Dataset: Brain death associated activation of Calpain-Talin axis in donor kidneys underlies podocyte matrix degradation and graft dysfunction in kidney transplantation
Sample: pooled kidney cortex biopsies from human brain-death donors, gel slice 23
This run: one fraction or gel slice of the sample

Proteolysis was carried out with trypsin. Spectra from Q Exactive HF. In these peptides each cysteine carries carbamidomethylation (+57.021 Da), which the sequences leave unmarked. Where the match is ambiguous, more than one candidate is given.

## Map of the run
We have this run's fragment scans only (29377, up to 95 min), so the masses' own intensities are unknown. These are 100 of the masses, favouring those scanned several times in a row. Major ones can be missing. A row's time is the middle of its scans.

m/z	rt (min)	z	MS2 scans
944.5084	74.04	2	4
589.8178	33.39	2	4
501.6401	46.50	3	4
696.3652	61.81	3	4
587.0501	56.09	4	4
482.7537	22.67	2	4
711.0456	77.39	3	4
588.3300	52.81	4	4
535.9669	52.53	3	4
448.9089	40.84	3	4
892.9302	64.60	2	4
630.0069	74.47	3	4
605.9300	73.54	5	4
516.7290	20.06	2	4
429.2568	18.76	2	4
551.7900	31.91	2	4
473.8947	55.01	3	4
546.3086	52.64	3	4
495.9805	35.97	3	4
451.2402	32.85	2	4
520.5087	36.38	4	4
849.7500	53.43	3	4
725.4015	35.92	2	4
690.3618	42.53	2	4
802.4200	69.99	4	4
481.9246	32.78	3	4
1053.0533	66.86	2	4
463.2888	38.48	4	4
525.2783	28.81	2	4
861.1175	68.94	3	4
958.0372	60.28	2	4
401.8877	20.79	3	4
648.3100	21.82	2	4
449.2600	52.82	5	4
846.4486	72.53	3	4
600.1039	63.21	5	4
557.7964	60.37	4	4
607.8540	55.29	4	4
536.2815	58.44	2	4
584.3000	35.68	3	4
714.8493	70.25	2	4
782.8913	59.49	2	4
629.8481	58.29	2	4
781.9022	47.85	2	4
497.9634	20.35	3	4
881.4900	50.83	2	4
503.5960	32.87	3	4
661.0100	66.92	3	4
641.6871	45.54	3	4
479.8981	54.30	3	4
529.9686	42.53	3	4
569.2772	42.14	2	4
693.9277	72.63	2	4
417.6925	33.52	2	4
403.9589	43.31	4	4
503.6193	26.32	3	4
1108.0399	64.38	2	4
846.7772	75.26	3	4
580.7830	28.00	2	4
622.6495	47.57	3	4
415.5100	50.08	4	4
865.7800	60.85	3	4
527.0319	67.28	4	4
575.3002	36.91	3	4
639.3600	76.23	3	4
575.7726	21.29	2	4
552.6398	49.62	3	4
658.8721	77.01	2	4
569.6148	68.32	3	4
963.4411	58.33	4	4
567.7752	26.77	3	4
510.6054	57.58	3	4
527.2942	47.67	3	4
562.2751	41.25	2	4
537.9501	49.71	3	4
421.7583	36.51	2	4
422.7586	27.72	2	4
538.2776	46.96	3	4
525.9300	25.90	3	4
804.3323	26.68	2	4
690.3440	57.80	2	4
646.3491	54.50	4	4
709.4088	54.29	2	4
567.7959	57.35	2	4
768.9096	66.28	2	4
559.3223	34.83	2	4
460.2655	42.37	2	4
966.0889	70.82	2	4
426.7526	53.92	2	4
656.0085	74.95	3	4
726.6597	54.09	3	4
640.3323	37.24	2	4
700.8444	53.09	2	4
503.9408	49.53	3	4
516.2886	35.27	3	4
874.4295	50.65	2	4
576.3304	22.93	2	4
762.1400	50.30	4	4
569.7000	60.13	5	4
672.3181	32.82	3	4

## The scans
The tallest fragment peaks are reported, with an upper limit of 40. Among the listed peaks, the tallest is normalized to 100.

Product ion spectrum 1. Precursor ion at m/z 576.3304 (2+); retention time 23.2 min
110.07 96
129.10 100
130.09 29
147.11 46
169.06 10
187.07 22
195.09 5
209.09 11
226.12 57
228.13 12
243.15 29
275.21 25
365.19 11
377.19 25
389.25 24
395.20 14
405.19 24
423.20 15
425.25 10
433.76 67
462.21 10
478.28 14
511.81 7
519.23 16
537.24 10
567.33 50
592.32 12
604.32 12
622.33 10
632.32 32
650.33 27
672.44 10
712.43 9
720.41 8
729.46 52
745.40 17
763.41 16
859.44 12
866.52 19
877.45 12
Fragment ions: imm H at 110.07 | y1-H2O at 129.10 | y1-NH3 at 130.09 | y1 at 147.11 | b2-H2O at 169.06 | b2 at 187.07 | int HG at 195.09 | int IN at 228.13 | int NK at 243.15 | y2 at 275.21 | int HGGL at 365.19 | y3 at 389.25 | a4 at 395.20 | b4-H2O at 405.19 | b4 at 423.20 | y8-NH3^2 at 425.25 | y8^2 at 433.76 | b5-H2O at 462.21 | y10^2 at 511.81 | b6-H2O at 519.23 | b6 at 537.24 | precursor-H2O^2 at 567.33 | a7 at 622.33 | b7-H2O at 632.32 | b7 at 650.33 | y6 at 672.44 | y7-NH3 at 712.43 | y7 at 729.46 | b8-H2O at 745.40 | b8 at 763.41 | b9-H2O at 859.44 | y8 at 866.52 | b9 at 877.45
Likeliest peptide: EGVHGGLINKK - confident, 99%
From: Profilin-1 (PFN1, P07737)

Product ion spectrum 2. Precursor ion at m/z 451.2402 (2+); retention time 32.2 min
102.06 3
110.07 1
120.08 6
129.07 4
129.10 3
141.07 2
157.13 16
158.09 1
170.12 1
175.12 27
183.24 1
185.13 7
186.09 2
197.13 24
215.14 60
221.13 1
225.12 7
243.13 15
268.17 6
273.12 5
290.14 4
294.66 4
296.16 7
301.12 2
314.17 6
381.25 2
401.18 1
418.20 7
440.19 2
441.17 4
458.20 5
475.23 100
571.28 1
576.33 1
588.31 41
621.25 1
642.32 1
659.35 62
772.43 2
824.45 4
Fragment ions: a1 at 102.06 | int LA-CO at 157.13 | y1-NH3 at 158.09 | y1 at 175.12 | int LA at 185.13 | int GQ at 186.09 | a2 at 215.14 | b2-H2O at 225.12 | b2 at 243.13 | y2-NH3 at 273.12 | y2 at 290.14 | y5^2 at 294.66 | b3-H2O at 296.16 | int GQD at 301.12 | b3 at 314.17 | y3-NH3 at 401.18 | y3 at 418.20 | y4-NH3 at 458.20 | y4 at 475.23 | y5-NH3 at 571.28 | y5 at 588.31 | y6-NH3 at 642.32 | y6 at 659.35 | y7 at 772.43
Likeliest peptide: ELALGQDR - confident, 99%
From: D-dopachrome decarboxylase (DDT, P30046) (or a close relative)

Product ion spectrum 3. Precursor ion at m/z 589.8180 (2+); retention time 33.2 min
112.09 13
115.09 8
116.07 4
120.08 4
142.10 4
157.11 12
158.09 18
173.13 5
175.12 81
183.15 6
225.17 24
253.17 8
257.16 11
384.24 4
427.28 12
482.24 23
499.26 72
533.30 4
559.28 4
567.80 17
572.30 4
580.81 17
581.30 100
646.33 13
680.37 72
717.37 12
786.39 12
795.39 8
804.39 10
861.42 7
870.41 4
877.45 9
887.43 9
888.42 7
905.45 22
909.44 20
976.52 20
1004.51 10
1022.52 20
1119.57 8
Fragment ions: imm R-NH3 at 112.09 | imm F at 120.08 | y1-H2O at 157.11 | y1-NH3 at 158.09 | y1 at 175.12 | b2-NH3 at 253.17 | y2-NH3 at 257.16 | b3 at 384.24 | b4-NH3 at 482.24 | b4 at 499.26 | y5 at 533.30 | precursor-H2O^2 at 580.81 | precursor-NH3^2 at 581.30 | b5 at 646.33 | y6 at 680.37 | b6 at 717.37 | b7-H2O at 786.39 | y7 at 795.39 | b7 at 804.39 | a8 at 877.45 | b8-H2O at 887.43 | b8-NH3 at 888.42 | b8 at 905.45 | y8 at 909.44 | a9 at 976.52 | b9 at 1004.51 | y9 at 1022.52
Likeliest peptide: RLNDFASTVR - confident, 99%
From: Cytochrome c oxidase subunit 5A, mitochondrial (COX5A, P20674)

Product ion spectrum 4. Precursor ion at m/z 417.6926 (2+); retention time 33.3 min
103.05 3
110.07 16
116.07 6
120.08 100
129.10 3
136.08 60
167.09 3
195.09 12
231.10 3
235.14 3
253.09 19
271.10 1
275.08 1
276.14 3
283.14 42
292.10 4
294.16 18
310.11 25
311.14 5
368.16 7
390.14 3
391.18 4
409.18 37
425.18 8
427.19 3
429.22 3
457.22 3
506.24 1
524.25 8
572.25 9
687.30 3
Fragment ions: imm H at 110.07 | y1 at 116.07 | imm F at 120.08 | imm Y at 136.08 | int GH-CO at 167.09 | int GH at 195.09 | y2 at 231.10 | int HD at 253.09 | a2 at 283.14 | int VGH at 294.16 | int GHD at 310.11 | b2 at 311.14 | y3 at 368.16 | precursor-NH3^2 at 409.18 | y4 at 425.18 | int YVGH at 457.22 | y5-H2O at 506.24 | y5 at 524.25 | y6 at 687.30
Likeliest peptide: FYVGHDP - confident, 99%
From: NADH dehydrogenase [ubiquinone] 1 alpha subcomplex subunit 6 (NDUFA6, P56556)

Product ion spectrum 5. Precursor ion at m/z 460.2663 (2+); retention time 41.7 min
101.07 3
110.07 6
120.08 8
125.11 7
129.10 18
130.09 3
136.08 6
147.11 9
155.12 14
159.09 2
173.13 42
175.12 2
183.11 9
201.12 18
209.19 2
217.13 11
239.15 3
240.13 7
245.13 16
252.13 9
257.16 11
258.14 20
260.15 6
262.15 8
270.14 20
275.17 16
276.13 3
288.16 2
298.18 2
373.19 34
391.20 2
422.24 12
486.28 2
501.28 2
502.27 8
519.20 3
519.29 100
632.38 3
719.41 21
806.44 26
Fragment ions: imm Q at 101.07 | imm F at 120.08 | y1-H2O at 129.10 | y1-NH3 at 130.09 | y1 at 147.11 | a2 at 173.13 | b2-H2O at 183.11 | b2 at 201.12 | int PF-CO at 217.13 | int PF at 245.13 | y2-H2O at 257.16 | y2-NH3 at 258.14 | y4^2 at 260.15 | b3-H2O at 270.14 | y2 at 275.17 | int FQ at 276.13 | b3 at 288.16 | int SLP at 298.18 | int PFQ at 373.19 | y3 at 422.24 | y4-H2O at 501.28 | y4-NH3 at 502.27 | y4 at 519.29 | y5 at 632.38 | y6 at 719.41 | y7 at 806.44
Likeliest peptide: LSSLPFQK - confident, 99%
From: Nuclear transport factor 2 (NUTF2, P61970)

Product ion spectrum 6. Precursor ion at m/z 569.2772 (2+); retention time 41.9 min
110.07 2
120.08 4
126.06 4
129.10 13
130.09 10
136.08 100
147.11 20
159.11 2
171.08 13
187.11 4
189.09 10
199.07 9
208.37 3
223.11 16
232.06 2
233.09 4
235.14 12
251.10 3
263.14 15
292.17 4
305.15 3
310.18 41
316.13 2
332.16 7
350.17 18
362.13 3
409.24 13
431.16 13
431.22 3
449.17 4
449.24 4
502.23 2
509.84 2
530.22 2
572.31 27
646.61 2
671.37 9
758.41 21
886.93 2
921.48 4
Fragment ions: y1-H2O at 129.10 | y1-NH3 at 130.09 | imm Y at 136.08 | y1 at 147.11 | int SV-CO at 159.11 | int SV at 187.11 | a2 at 189.09 | b2-H2O at 199.07 | int SY-CO at 223.11 | int SY-H2O at 233.09 | int VY-CO at 235.14 | int SY at 251.10 | int VY at 263.14 | y2-H2O at 292.17 | y2 at 310.18 | int YSV-H2O at 332.16 | int YSV at 350.17 | b3-H2O at 362.13 | y3 at 409.24 | b4-H2O at 449.17 | int SVYV at 449.24 | y4 at 572.31 | y5 at 671.37 | y6 at 758.41
Likeliest peptide: ESYSVYVYK - confident, 99%
From: Histone H2B type 1-D (H2BC5, P58876) (or a close relative)

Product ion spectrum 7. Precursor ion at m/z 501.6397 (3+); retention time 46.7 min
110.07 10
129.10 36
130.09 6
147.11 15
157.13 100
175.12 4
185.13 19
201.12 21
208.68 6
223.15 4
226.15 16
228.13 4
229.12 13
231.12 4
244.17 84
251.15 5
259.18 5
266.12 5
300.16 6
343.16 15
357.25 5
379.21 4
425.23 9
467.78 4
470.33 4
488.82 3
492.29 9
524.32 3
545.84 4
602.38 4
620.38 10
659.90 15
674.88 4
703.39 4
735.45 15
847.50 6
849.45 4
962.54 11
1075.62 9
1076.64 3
Fragment ions: imm H at 110.07 | y1-H2O at 129.10 | y1-NH3 at 130.09 | y1 at 147.11 | a2 at 157.13 | b2 at 185.13 | int LD-CO at 201.12 | y2-H2O at 226.15 | int LN at 228.13 | int LD at 229.12 | y2 at 244.17 | int HQ at 266.12 | b3 at 300.16 | int DLN at 343.16 | y3 at 357.25 | int HQI at 379.21 | y4 at 470.33 | y8^2 at 488.82 | int HQIL at 492.29 | y9^2 at 545.84 | y10^2 at 602.38 | y11^2 at 659.90 | y6 at 735.45
Likeliest peptide: ALDLNLKHQILPK - confident, 99%
From: Cytochrome b-c1 complex subunit 7 (UQCRB, P14927)

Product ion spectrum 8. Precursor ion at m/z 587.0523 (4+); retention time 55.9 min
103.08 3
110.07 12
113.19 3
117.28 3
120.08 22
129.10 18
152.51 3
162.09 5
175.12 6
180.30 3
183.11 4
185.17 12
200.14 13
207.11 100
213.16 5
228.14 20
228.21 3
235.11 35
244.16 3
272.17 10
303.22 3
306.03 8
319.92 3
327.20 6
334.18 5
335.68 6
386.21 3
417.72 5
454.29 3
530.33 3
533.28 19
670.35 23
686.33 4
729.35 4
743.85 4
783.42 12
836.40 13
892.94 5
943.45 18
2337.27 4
Fragment ions: imm H at 110.07 | imm F at 120.08 | y1 at 175.12 | int VL-CO at 185.17 | int LN-CO at 200.14 | a2 at 207.11 | int VL at 213.16 | int LN at 228.14 | b2 at 235.11 | y2 at 272.17 | int VLN at 327.20 | b3 at 334.18 | y5^2 at 335.68 | y3 at 386.21 | y4 at 533.28 | y5 at 670.35 | y11^2 at 686.33 | y12^2 at 743.85 | y6 at 783.42 | y14^2 at 836.40 | y15^2 at 892.94 | y7 at 943.45
Likeliest peptide: SFVLNLGKDSNNLCLHFNPR - confident, 99%
From: Galectin-1 (LGALS1, P09382)

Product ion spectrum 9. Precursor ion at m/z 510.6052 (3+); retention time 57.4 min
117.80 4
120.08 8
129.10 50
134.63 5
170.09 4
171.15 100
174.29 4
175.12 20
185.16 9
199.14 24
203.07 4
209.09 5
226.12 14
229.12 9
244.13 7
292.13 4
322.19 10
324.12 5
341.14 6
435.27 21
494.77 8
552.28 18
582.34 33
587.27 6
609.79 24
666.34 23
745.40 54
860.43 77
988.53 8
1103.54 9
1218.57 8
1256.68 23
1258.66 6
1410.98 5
Fragment ions: imm F at 120.08 | a2 at 171.15 | y1 at 175.12 | b2 at 199.14 | int LD at 229.12 | int DK at 244.13 | y2 at 322.19 | y3 at 435.27 | y7^2 at 494.77 | y8^2 at 552.28 | y4 at 582.34 | y9^2 at 609.79 | y10^2 at 666.34 | y5 at 745.40 | y6 at 860.43 | y7 at 988.53 | y8 at 1103.54 | y9 at 1218.57
Likeliest peptide: VVLDDKDYFLFR - confident, 99%
From: 10 kDa heat shock protein, mitochondrial (HSPE1, P61604)

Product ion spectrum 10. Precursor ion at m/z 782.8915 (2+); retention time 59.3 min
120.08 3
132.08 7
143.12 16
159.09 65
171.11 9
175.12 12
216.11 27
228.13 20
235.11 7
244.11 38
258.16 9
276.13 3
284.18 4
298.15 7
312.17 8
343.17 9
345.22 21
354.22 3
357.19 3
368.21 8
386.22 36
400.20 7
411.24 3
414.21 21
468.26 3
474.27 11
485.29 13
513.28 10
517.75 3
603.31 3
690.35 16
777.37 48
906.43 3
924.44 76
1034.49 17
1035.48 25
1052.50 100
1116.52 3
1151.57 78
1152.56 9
Fragment ions: imm F at 120.08 | a2 at 143.12 | imm W at 159.09 | b2 at 171.11 | y1 at 175.12 | int GW-CO at 216.11 | b3 at 228.13 | int FS at 235.11 | int GW at 244.11 | int QF at 276.13 | int GWV at 343.17 | y3 at 345.22 | int LGW at 357.19 | a4 at 386.22 | b4 at 414.21 | y4 at 474.27 | a5 at 485.29 | b5 at 513.28 | y9-H2O^2 at 517.75 | y5 at 603.31 | y6 at 690.35 | y7 at 777.37 | y8-H2O at 906.43 | y8 at 924.44 | y9-H2O at 1034.49 | y9-NH3 at 1035.48 | y9 at 1052.50 | y10 at 1151.57
Likeliest peptide: GLGWVQFSSEEGLR - confident, 99%
From: SRA stem-loop-interacting RNA-binding protein, mitochondrial (SLIRP, Q9GZT3)

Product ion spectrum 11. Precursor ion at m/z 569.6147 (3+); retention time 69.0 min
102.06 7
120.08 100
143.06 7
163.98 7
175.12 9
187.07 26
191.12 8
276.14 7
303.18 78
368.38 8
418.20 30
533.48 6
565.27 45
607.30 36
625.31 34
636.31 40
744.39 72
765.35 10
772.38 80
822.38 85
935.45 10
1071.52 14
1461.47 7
Fragment ions: imm E at 102.06 | imm F at 120.08 | y1 at 175.12 | int GE at 187.07 | y3 at 303.18 | y4 at 418.20 | y5 at 565.27 | b5-H2O at 607.30 | b5 at 625.31 | y6 at 636.31 | a6 at 744.39 | y7 at 765.35 | b6 at 772.38 | y8 at 822.38 | y9 at 935.45 | b9 at 1071.52
Likeliest peptide: RSFFSFLGEAFDGAR - confident, 99%
From: Serum amyloid A-2 protein (SAA2, P0DJI9) (or a close relative)

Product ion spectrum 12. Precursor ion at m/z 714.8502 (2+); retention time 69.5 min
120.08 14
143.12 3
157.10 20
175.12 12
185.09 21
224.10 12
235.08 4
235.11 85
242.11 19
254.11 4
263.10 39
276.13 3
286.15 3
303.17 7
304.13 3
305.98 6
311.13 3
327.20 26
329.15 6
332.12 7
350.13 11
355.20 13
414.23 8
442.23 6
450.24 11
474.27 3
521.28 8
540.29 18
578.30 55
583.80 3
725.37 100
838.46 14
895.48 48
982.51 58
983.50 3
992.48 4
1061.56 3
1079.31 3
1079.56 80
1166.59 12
Fragment ions: imm F at 120.08 | int SP-CO at 157.10 | y1 at 175.12 | int SP at 185.09 | int PSG-H2O at 224.10 | a2 at 235.11 | int PSG at 242.11 | b2 at 263.10 | y2-NH3 at 286.15 | y2 at 303.17 | int SPSG at 329.15 | b3-H2O at 332.12 | b3 at 350.13 | int PSGI at 355.20 | y3 at 450.24 | y4 at 521.28 | y10^2 at 540.29 | y5 at 578.30 | y11^2 at 583.80 | y6 at 725.37 | y7 at 838.46 | y8 at 895.48 | y9 at 982.51 | y10-H2O at 1061.56 | y10 at 1079.56 | y11 at 1166.59
Likeliest peptide: DFSPSGIFGAFQR - confident, 99%
From: ATP synthase F(0) complex subunit f, mitochondrial (ATP5MF, P56134)

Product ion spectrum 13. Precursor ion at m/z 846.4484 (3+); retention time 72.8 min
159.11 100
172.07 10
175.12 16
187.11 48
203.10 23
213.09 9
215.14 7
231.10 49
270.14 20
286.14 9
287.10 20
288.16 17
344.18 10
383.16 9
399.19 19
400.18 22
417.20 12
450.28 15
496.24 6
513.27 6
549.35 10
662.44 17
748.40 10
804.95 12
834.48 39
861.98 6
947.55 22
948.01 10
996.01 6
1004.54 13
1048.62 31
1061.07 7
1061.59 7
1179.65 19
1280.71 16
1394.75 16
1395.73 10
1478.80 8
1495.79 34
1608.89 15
Fragment ions: a2 at 159.11 | int NG at 172.07 | y1 at 175.12 | b2 at 187.11 | int TE-CO at 203.10 | int TE-H2O at 213.09 | int IT at 215.14 | int TE at 231.10 | b3-H2O at 270.14 | int GDI at 286.14 | int NGD at 287.10 | b3 at 288.16 | int TEL at 344.18 | b4-H2O at 399.19 | int LNGD at 400.18 | b4 at 417.20 | y3 at 450.28 | y4 at 549.35 | y5 at 662.44 | y13^2 at 748.40 | y14^2 at 804.95 | y7 at 834.48 | y18-NH3^2 at 996.01 | y18^2 at 1004.54 | y9 at 1048.62 | y19^2 at 1061.07 | y10 at 1179.65 | y11 at 1280.71 | y12 at 1394.75 | y13 at 1495.79 | y14 at 1608.89
Likeliest peptide: SVTELNGDIITNTMTLGDIVFKR - confident, 99%
From: Fatty acid-binding protein, liver (FABP1, P07148) (or a close relative)

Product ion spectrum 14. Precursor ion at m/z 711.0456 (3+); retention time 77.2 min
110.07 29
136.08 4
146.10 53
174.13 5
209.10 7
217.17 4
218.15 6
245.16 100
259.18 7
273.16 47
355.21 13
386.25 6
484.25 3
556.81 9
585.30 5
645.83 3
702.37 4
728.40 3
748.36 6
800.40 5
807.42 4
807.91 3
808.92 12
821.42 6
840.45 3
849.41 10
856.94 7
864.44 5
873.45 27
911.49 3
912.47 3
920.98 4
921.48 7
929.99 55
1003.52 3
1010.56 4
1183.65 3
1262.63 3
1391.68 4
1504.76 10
Fragment ions: imm H at 110.07 | imm Y at 136.08 | int HA at 209.10 | y2 at 218.15 | a2 at 245.16 | b2 at 273.16 | y3 at 355.21 | b3 at 386.25 | y4 at 484.25 | b9^2 at 556.81 | y5 at 585.30 | y11^2 at 645.83 | y12^2 at 702.37 | b6 at 728.40 | y6 at 748.36 | y14^2 at 808.92 | y7 at 849.41 | y15-H2O^2 at 864.44 | y15^2 at 873.45 | y16-H2O^2 at 920.98 | y16-NH3^2 at 921.48 | y16^2 at 929.99 | y17^2 at 1003.52 | b10 at 1183.65
Likeliest peptide: [Delta:H(2)C(2)]-VFLENVIRDAVTYTEHAK - fairly confident, 85%
From: Histone H4 (H4C1, P62805)

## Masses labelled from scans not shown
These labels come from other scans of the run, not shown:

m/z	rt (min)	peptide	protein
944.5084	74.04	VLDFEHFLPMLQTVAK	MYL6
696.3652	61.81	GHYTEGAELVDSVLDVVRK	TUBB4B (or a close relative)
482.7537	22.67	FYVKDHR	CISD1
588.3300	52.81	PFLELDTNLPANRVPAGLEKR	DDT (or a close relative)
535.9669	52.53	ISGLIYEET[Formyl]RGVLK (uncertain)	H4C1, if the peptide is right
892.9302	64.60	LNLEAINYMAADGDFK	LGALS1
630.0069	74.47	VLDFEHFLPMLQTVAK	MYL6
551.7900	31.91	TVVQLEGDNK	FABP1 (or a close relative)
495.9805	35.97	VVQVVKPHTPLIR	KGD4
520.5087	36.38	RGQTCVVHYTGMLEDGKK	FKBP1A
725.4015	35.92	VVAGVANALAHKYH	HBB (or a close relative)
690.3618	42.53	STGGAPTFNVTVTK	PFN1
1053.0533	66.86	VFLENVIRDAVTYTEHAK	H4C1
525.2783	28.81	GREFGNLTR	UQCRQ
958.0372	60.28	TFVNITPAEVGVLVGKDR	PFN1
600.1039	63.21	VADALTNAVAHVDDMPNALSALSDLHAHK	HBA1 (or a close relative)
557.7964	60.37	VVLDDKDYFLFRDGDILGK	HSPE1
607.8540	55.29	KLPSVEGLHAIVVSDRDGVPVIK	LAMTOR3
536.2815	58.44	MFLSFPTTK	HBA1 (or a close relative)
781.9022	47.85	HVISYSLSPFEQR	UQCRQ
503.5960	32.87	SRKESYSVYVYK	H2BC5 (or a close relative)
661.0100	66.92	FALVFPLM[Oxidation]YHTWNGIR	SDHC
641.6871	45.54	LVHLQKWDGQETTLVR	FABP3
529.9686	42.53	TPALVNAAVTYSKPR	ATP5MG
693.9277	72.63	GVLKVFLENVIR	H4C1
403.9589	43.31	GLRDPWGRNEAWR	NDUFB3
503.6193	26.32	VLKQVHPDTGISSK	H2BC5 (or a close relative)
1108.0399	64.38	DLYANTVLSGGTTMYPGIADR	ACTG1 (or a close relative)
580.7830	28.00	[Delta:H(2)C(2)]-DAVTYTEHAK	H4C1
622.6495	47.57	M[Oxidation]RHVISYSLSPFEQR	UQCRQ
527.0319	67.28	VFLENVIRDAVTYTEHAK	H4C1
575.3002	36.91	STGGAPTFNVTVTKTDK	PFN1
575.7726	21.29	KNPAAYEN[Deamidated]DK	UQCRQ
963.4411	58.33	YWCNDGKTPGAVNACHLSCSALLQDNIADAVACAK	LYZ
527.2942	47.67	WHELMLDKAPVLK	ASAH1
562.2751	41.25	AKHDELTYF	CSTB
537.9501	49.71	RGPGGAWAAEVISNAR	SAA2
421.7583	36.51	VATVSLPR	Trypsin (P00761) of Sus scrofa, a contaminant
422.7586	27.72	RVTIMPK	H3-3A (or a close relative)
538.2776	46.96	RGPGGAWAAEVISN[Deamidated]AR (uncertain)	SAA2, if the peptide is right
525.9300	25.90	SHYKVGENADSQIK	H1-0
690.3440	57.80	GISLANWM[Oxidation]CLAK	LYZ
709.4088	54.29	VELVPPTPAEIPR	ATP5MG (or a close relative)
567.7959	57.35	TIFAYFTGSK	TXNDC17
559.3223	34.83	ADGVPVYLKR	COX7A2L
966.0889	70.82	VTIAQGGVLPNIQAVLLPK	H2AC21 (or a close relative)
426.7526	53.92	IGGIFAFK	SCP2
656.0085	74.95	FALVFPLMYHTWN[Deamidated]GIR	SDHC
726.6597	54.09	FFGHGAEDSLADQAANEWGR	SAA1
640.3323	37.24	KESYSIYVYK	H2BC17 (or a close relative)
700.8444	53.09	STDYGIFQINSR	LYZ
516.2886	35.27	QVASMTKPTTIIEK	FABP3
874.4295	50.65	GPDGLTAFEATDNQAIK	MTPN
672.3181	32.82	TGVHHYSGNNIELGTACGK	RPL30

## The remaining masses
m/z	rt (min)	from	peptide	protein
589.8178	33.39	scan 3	RLNDFASTVR	COX5A
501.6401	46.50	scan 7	ALDLNLKHQILPK	UQCRB
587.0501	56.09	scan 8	SFVLNLGKDSNNLCLHFNPR	LGALS1
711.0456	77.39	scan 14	[Delta:H(2)C(2)]-VFLENVIRDAVTYTEHAK	H4C1
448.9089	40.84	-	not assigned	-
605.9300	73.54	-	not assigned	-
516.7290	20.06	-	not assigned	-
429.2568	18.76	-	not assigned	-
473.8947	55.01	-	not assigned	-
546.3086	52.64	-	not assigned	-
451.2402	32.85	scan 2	ELALGQDR	DDT (or a close relative)
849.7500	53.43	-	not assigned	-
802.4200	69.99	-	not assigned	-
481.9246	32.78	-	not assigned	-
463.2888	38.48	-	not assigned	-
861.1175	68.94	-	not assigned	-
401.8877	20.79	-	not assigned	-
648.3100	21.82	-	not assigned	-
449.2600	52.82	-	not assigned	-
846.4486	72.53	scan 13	SVTELNGDIITNTMTLGDIVFKR	FABP1 (or a close relative)
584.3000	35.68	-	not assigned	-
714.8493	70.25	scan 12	DFSPSGIFGAFQR	ATP5MF
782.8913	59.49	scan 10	GLGWVQFSSEEGLR	SLIRP
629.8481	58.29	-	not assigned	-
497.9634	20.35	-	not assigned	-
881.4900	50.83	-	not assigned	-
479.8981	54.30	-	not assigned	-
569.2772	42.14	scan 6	ESYSVYVYK	H2BC5 (or a close relative)
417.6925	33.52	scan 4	FYVGHDP	NDUFA6
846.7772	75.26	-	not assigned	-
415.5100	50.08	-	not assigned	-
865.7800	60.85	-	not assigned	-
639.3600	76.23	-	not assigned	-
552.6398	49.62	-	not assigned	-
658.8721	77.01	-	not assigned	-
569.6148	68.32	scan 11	RSFFSFLGEAFDGAR	SAA2 (or a close relative)
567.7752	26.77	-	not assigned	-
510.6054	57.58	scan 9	VVLDDKDYFLFR	HSPE1
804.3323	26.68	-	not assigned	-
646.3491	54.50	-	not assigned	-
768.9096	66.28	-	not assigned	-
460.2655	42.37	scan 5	LSSLPFQK	NUTF2
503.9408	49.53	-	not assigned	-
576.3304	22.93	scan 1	EGVHGGLINKK	PFN1
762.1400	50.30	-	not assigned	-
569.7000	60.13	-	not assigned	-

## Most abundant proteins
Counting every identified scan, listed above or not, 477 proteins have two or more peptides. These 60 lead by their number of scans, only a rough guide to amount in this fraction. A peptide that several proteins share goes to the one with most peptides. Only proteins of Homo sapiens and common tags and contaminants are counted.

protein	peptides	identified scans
Histone H4 (H4C1, P62805)	29	438
Profilin-1 (PFN1, P07737)	22	157
Fatty acid-binding protein, liver (FABP1, P07148)	21	137
2-iminobutanoate/2-iminopropanoate deaminase (RIDA, P52758)	16	134
Fatty acid-binding protein, heart (FABP3, P05413)	16	85
D-dopachrome decarboxylase (DDT, P30046)	10	83
Macrophage migration inhibitory factor (MIF, P14174)	6	83
Thioredoxin (TXN, P10599)	12	79
Cytochrome c (CYCS, P99999)	19	78
Adenosine 5'-monophosphoramidase HINT1 (HINT1, P49773)	12	77
Hemoglobin subunit alpha (HBA1, P69905)	10	62
Galectin-1 (LGALS1, P09382)	14	60
Cytochrome c oxidase subunit 5A, mitochondrial (COX5A, P20674)	12	58
10 kDa heat shock protein, mitochondrial (HSPE1, P61604)	17	57
Cytochrome c oxidase subunit 5B, mitochondrial (COX5B, P10606)	18	56
Sterol carrier protein 2 (SCP2, P22307)	22	53
Actin, cytoplasmic 2 (ACTG1, P63261)	24	52
Cytochrome b-c1 complex subunit 7 (UQCRB, P14927)	18	52
Histone H2B type 1-D (H2BC5, P58876) (or a close relative)	12	52
Hemoglobin subunit beta (HBB, P68871)	15	51
Lysozyme C (LYZ, P61626)	14	51
Serum amyloid A-2 protein (SAA2, P0DJI9)	14	48
CDGSH iron-sulfur domain-containing protein 1 (CISD1, Q9NZ45)	11	43
Cytochrome b-c1 complex subunit 8 (UQCRQ, O14949)	9	42
Histone H3.3 (H3-3A, P84243)	10	36
NADH dehydrogenase [ubiquinone] 1 alpha subcomplex subunit 5 (NDUFA5, Q16718)	15	35
NADH dehydrogenase [ubiquinone] iron-sulfur protein 5 (NDUFS5, O43920)	14	34
Succinate dehydrogenase cytochrome b560 subunit, mitochondrial (SDHC, Q99643)	9	33
Large ribosomal subunit protein eL33 (RPL35A, P18077)	16	31
Profilin-2 (PFN2, P35080)	15	31
14 kDa phosphohistidine phosphatase (PHPT1, Q9NRX4)	10	30
Small ribosomal subunit protein eS12 (RPS12, P25398)	14	29
Myosin light polypeptide 6 (MYL6, P60660)	12	29
SRA stem-loop-interacting RNA-binding protein, mitochondrial (SLIRP, Q9GZT3)	15	28
Mitochondrial pyruvate carrier 2 (MPC2, O95563)	8	28
Cystatin-B (CSTB, P04080)	6	28
Ubiquitin-ribosomal protein eS31 fusion protein (RPS27A, P62979)	11	27
Alpha-ketoglutarate dehydrogenase component 4 (KGD4, P82909)	9	27
Peptidyl-prolyl cis-trans isomerase FKBP1A (FKBP1A, P62942)	9	26
Thioredoxin domain-containing protein 17 (TXNDC17, Q9BRA2)	8	26
Acid ceramidase (ASAH1, Q13510)	10	25
NADH dehydrogenase [ubiquinone] 1 alpha subcomplex subunit 6 (NDUFA6, P56556)	10	25
Histone H1.4 (H1-4, P10412)	15	24
Coactosin-like protein (COTL1, Q14019)	14	23
NADH dehydrogenase [ubiquinone] 1 alpha subcomplex subunit 7 (NDUFA7, O95182)	11	23
NADH dehydrogenase [ubiquinone] 1 subunit C2 (NDUFC2, O95298)	11	23
Cytochrome c oxidase subunit NDUFA4 (NDUFA4, O00483)	9	23
ATP synthase F(0) complex subunit f, mitochondrial (ATP5MF, P56134)	7	23
Cytochrome c oxidase subunit 6C (COX6C, P09669)	11	22
Protein S100-A11 (S100A11, P31949)	9	22
NADH dehydrogenase [ubiquinone] 1 alpha subcomplex subunit 11 (NDUFA11, Q86Y39)	9	22
Galectin-2 (LGALS2, P05162)	9	22
Tubulin-specific chaperone A (TBCA, O75347)	13	21
Cytochrome c oxidase subunit 6B1 (COX6B1, P14854)	10	21
V-type proton ATPase subunit F (ATP6V1F, Q16864)	10	21
PDZK1-interacting protein 1 (PDZK1IP1, Q13113)	6	21
Cytochrome c oxidase subunit 6A1, mitochondrial (COX6A1, P12074)	4	21
Haptoglobin (HP, P00738)	12	20
NADH dehydrogenase [ubiquinone] 1 beta subcomplex subunit 3 (NDUFB3, O43676)	10	20
NADH dehydrogenase [ubiquinone] 1 beta subcomplex subunit 4 (NDUFB4, O95168)	9	20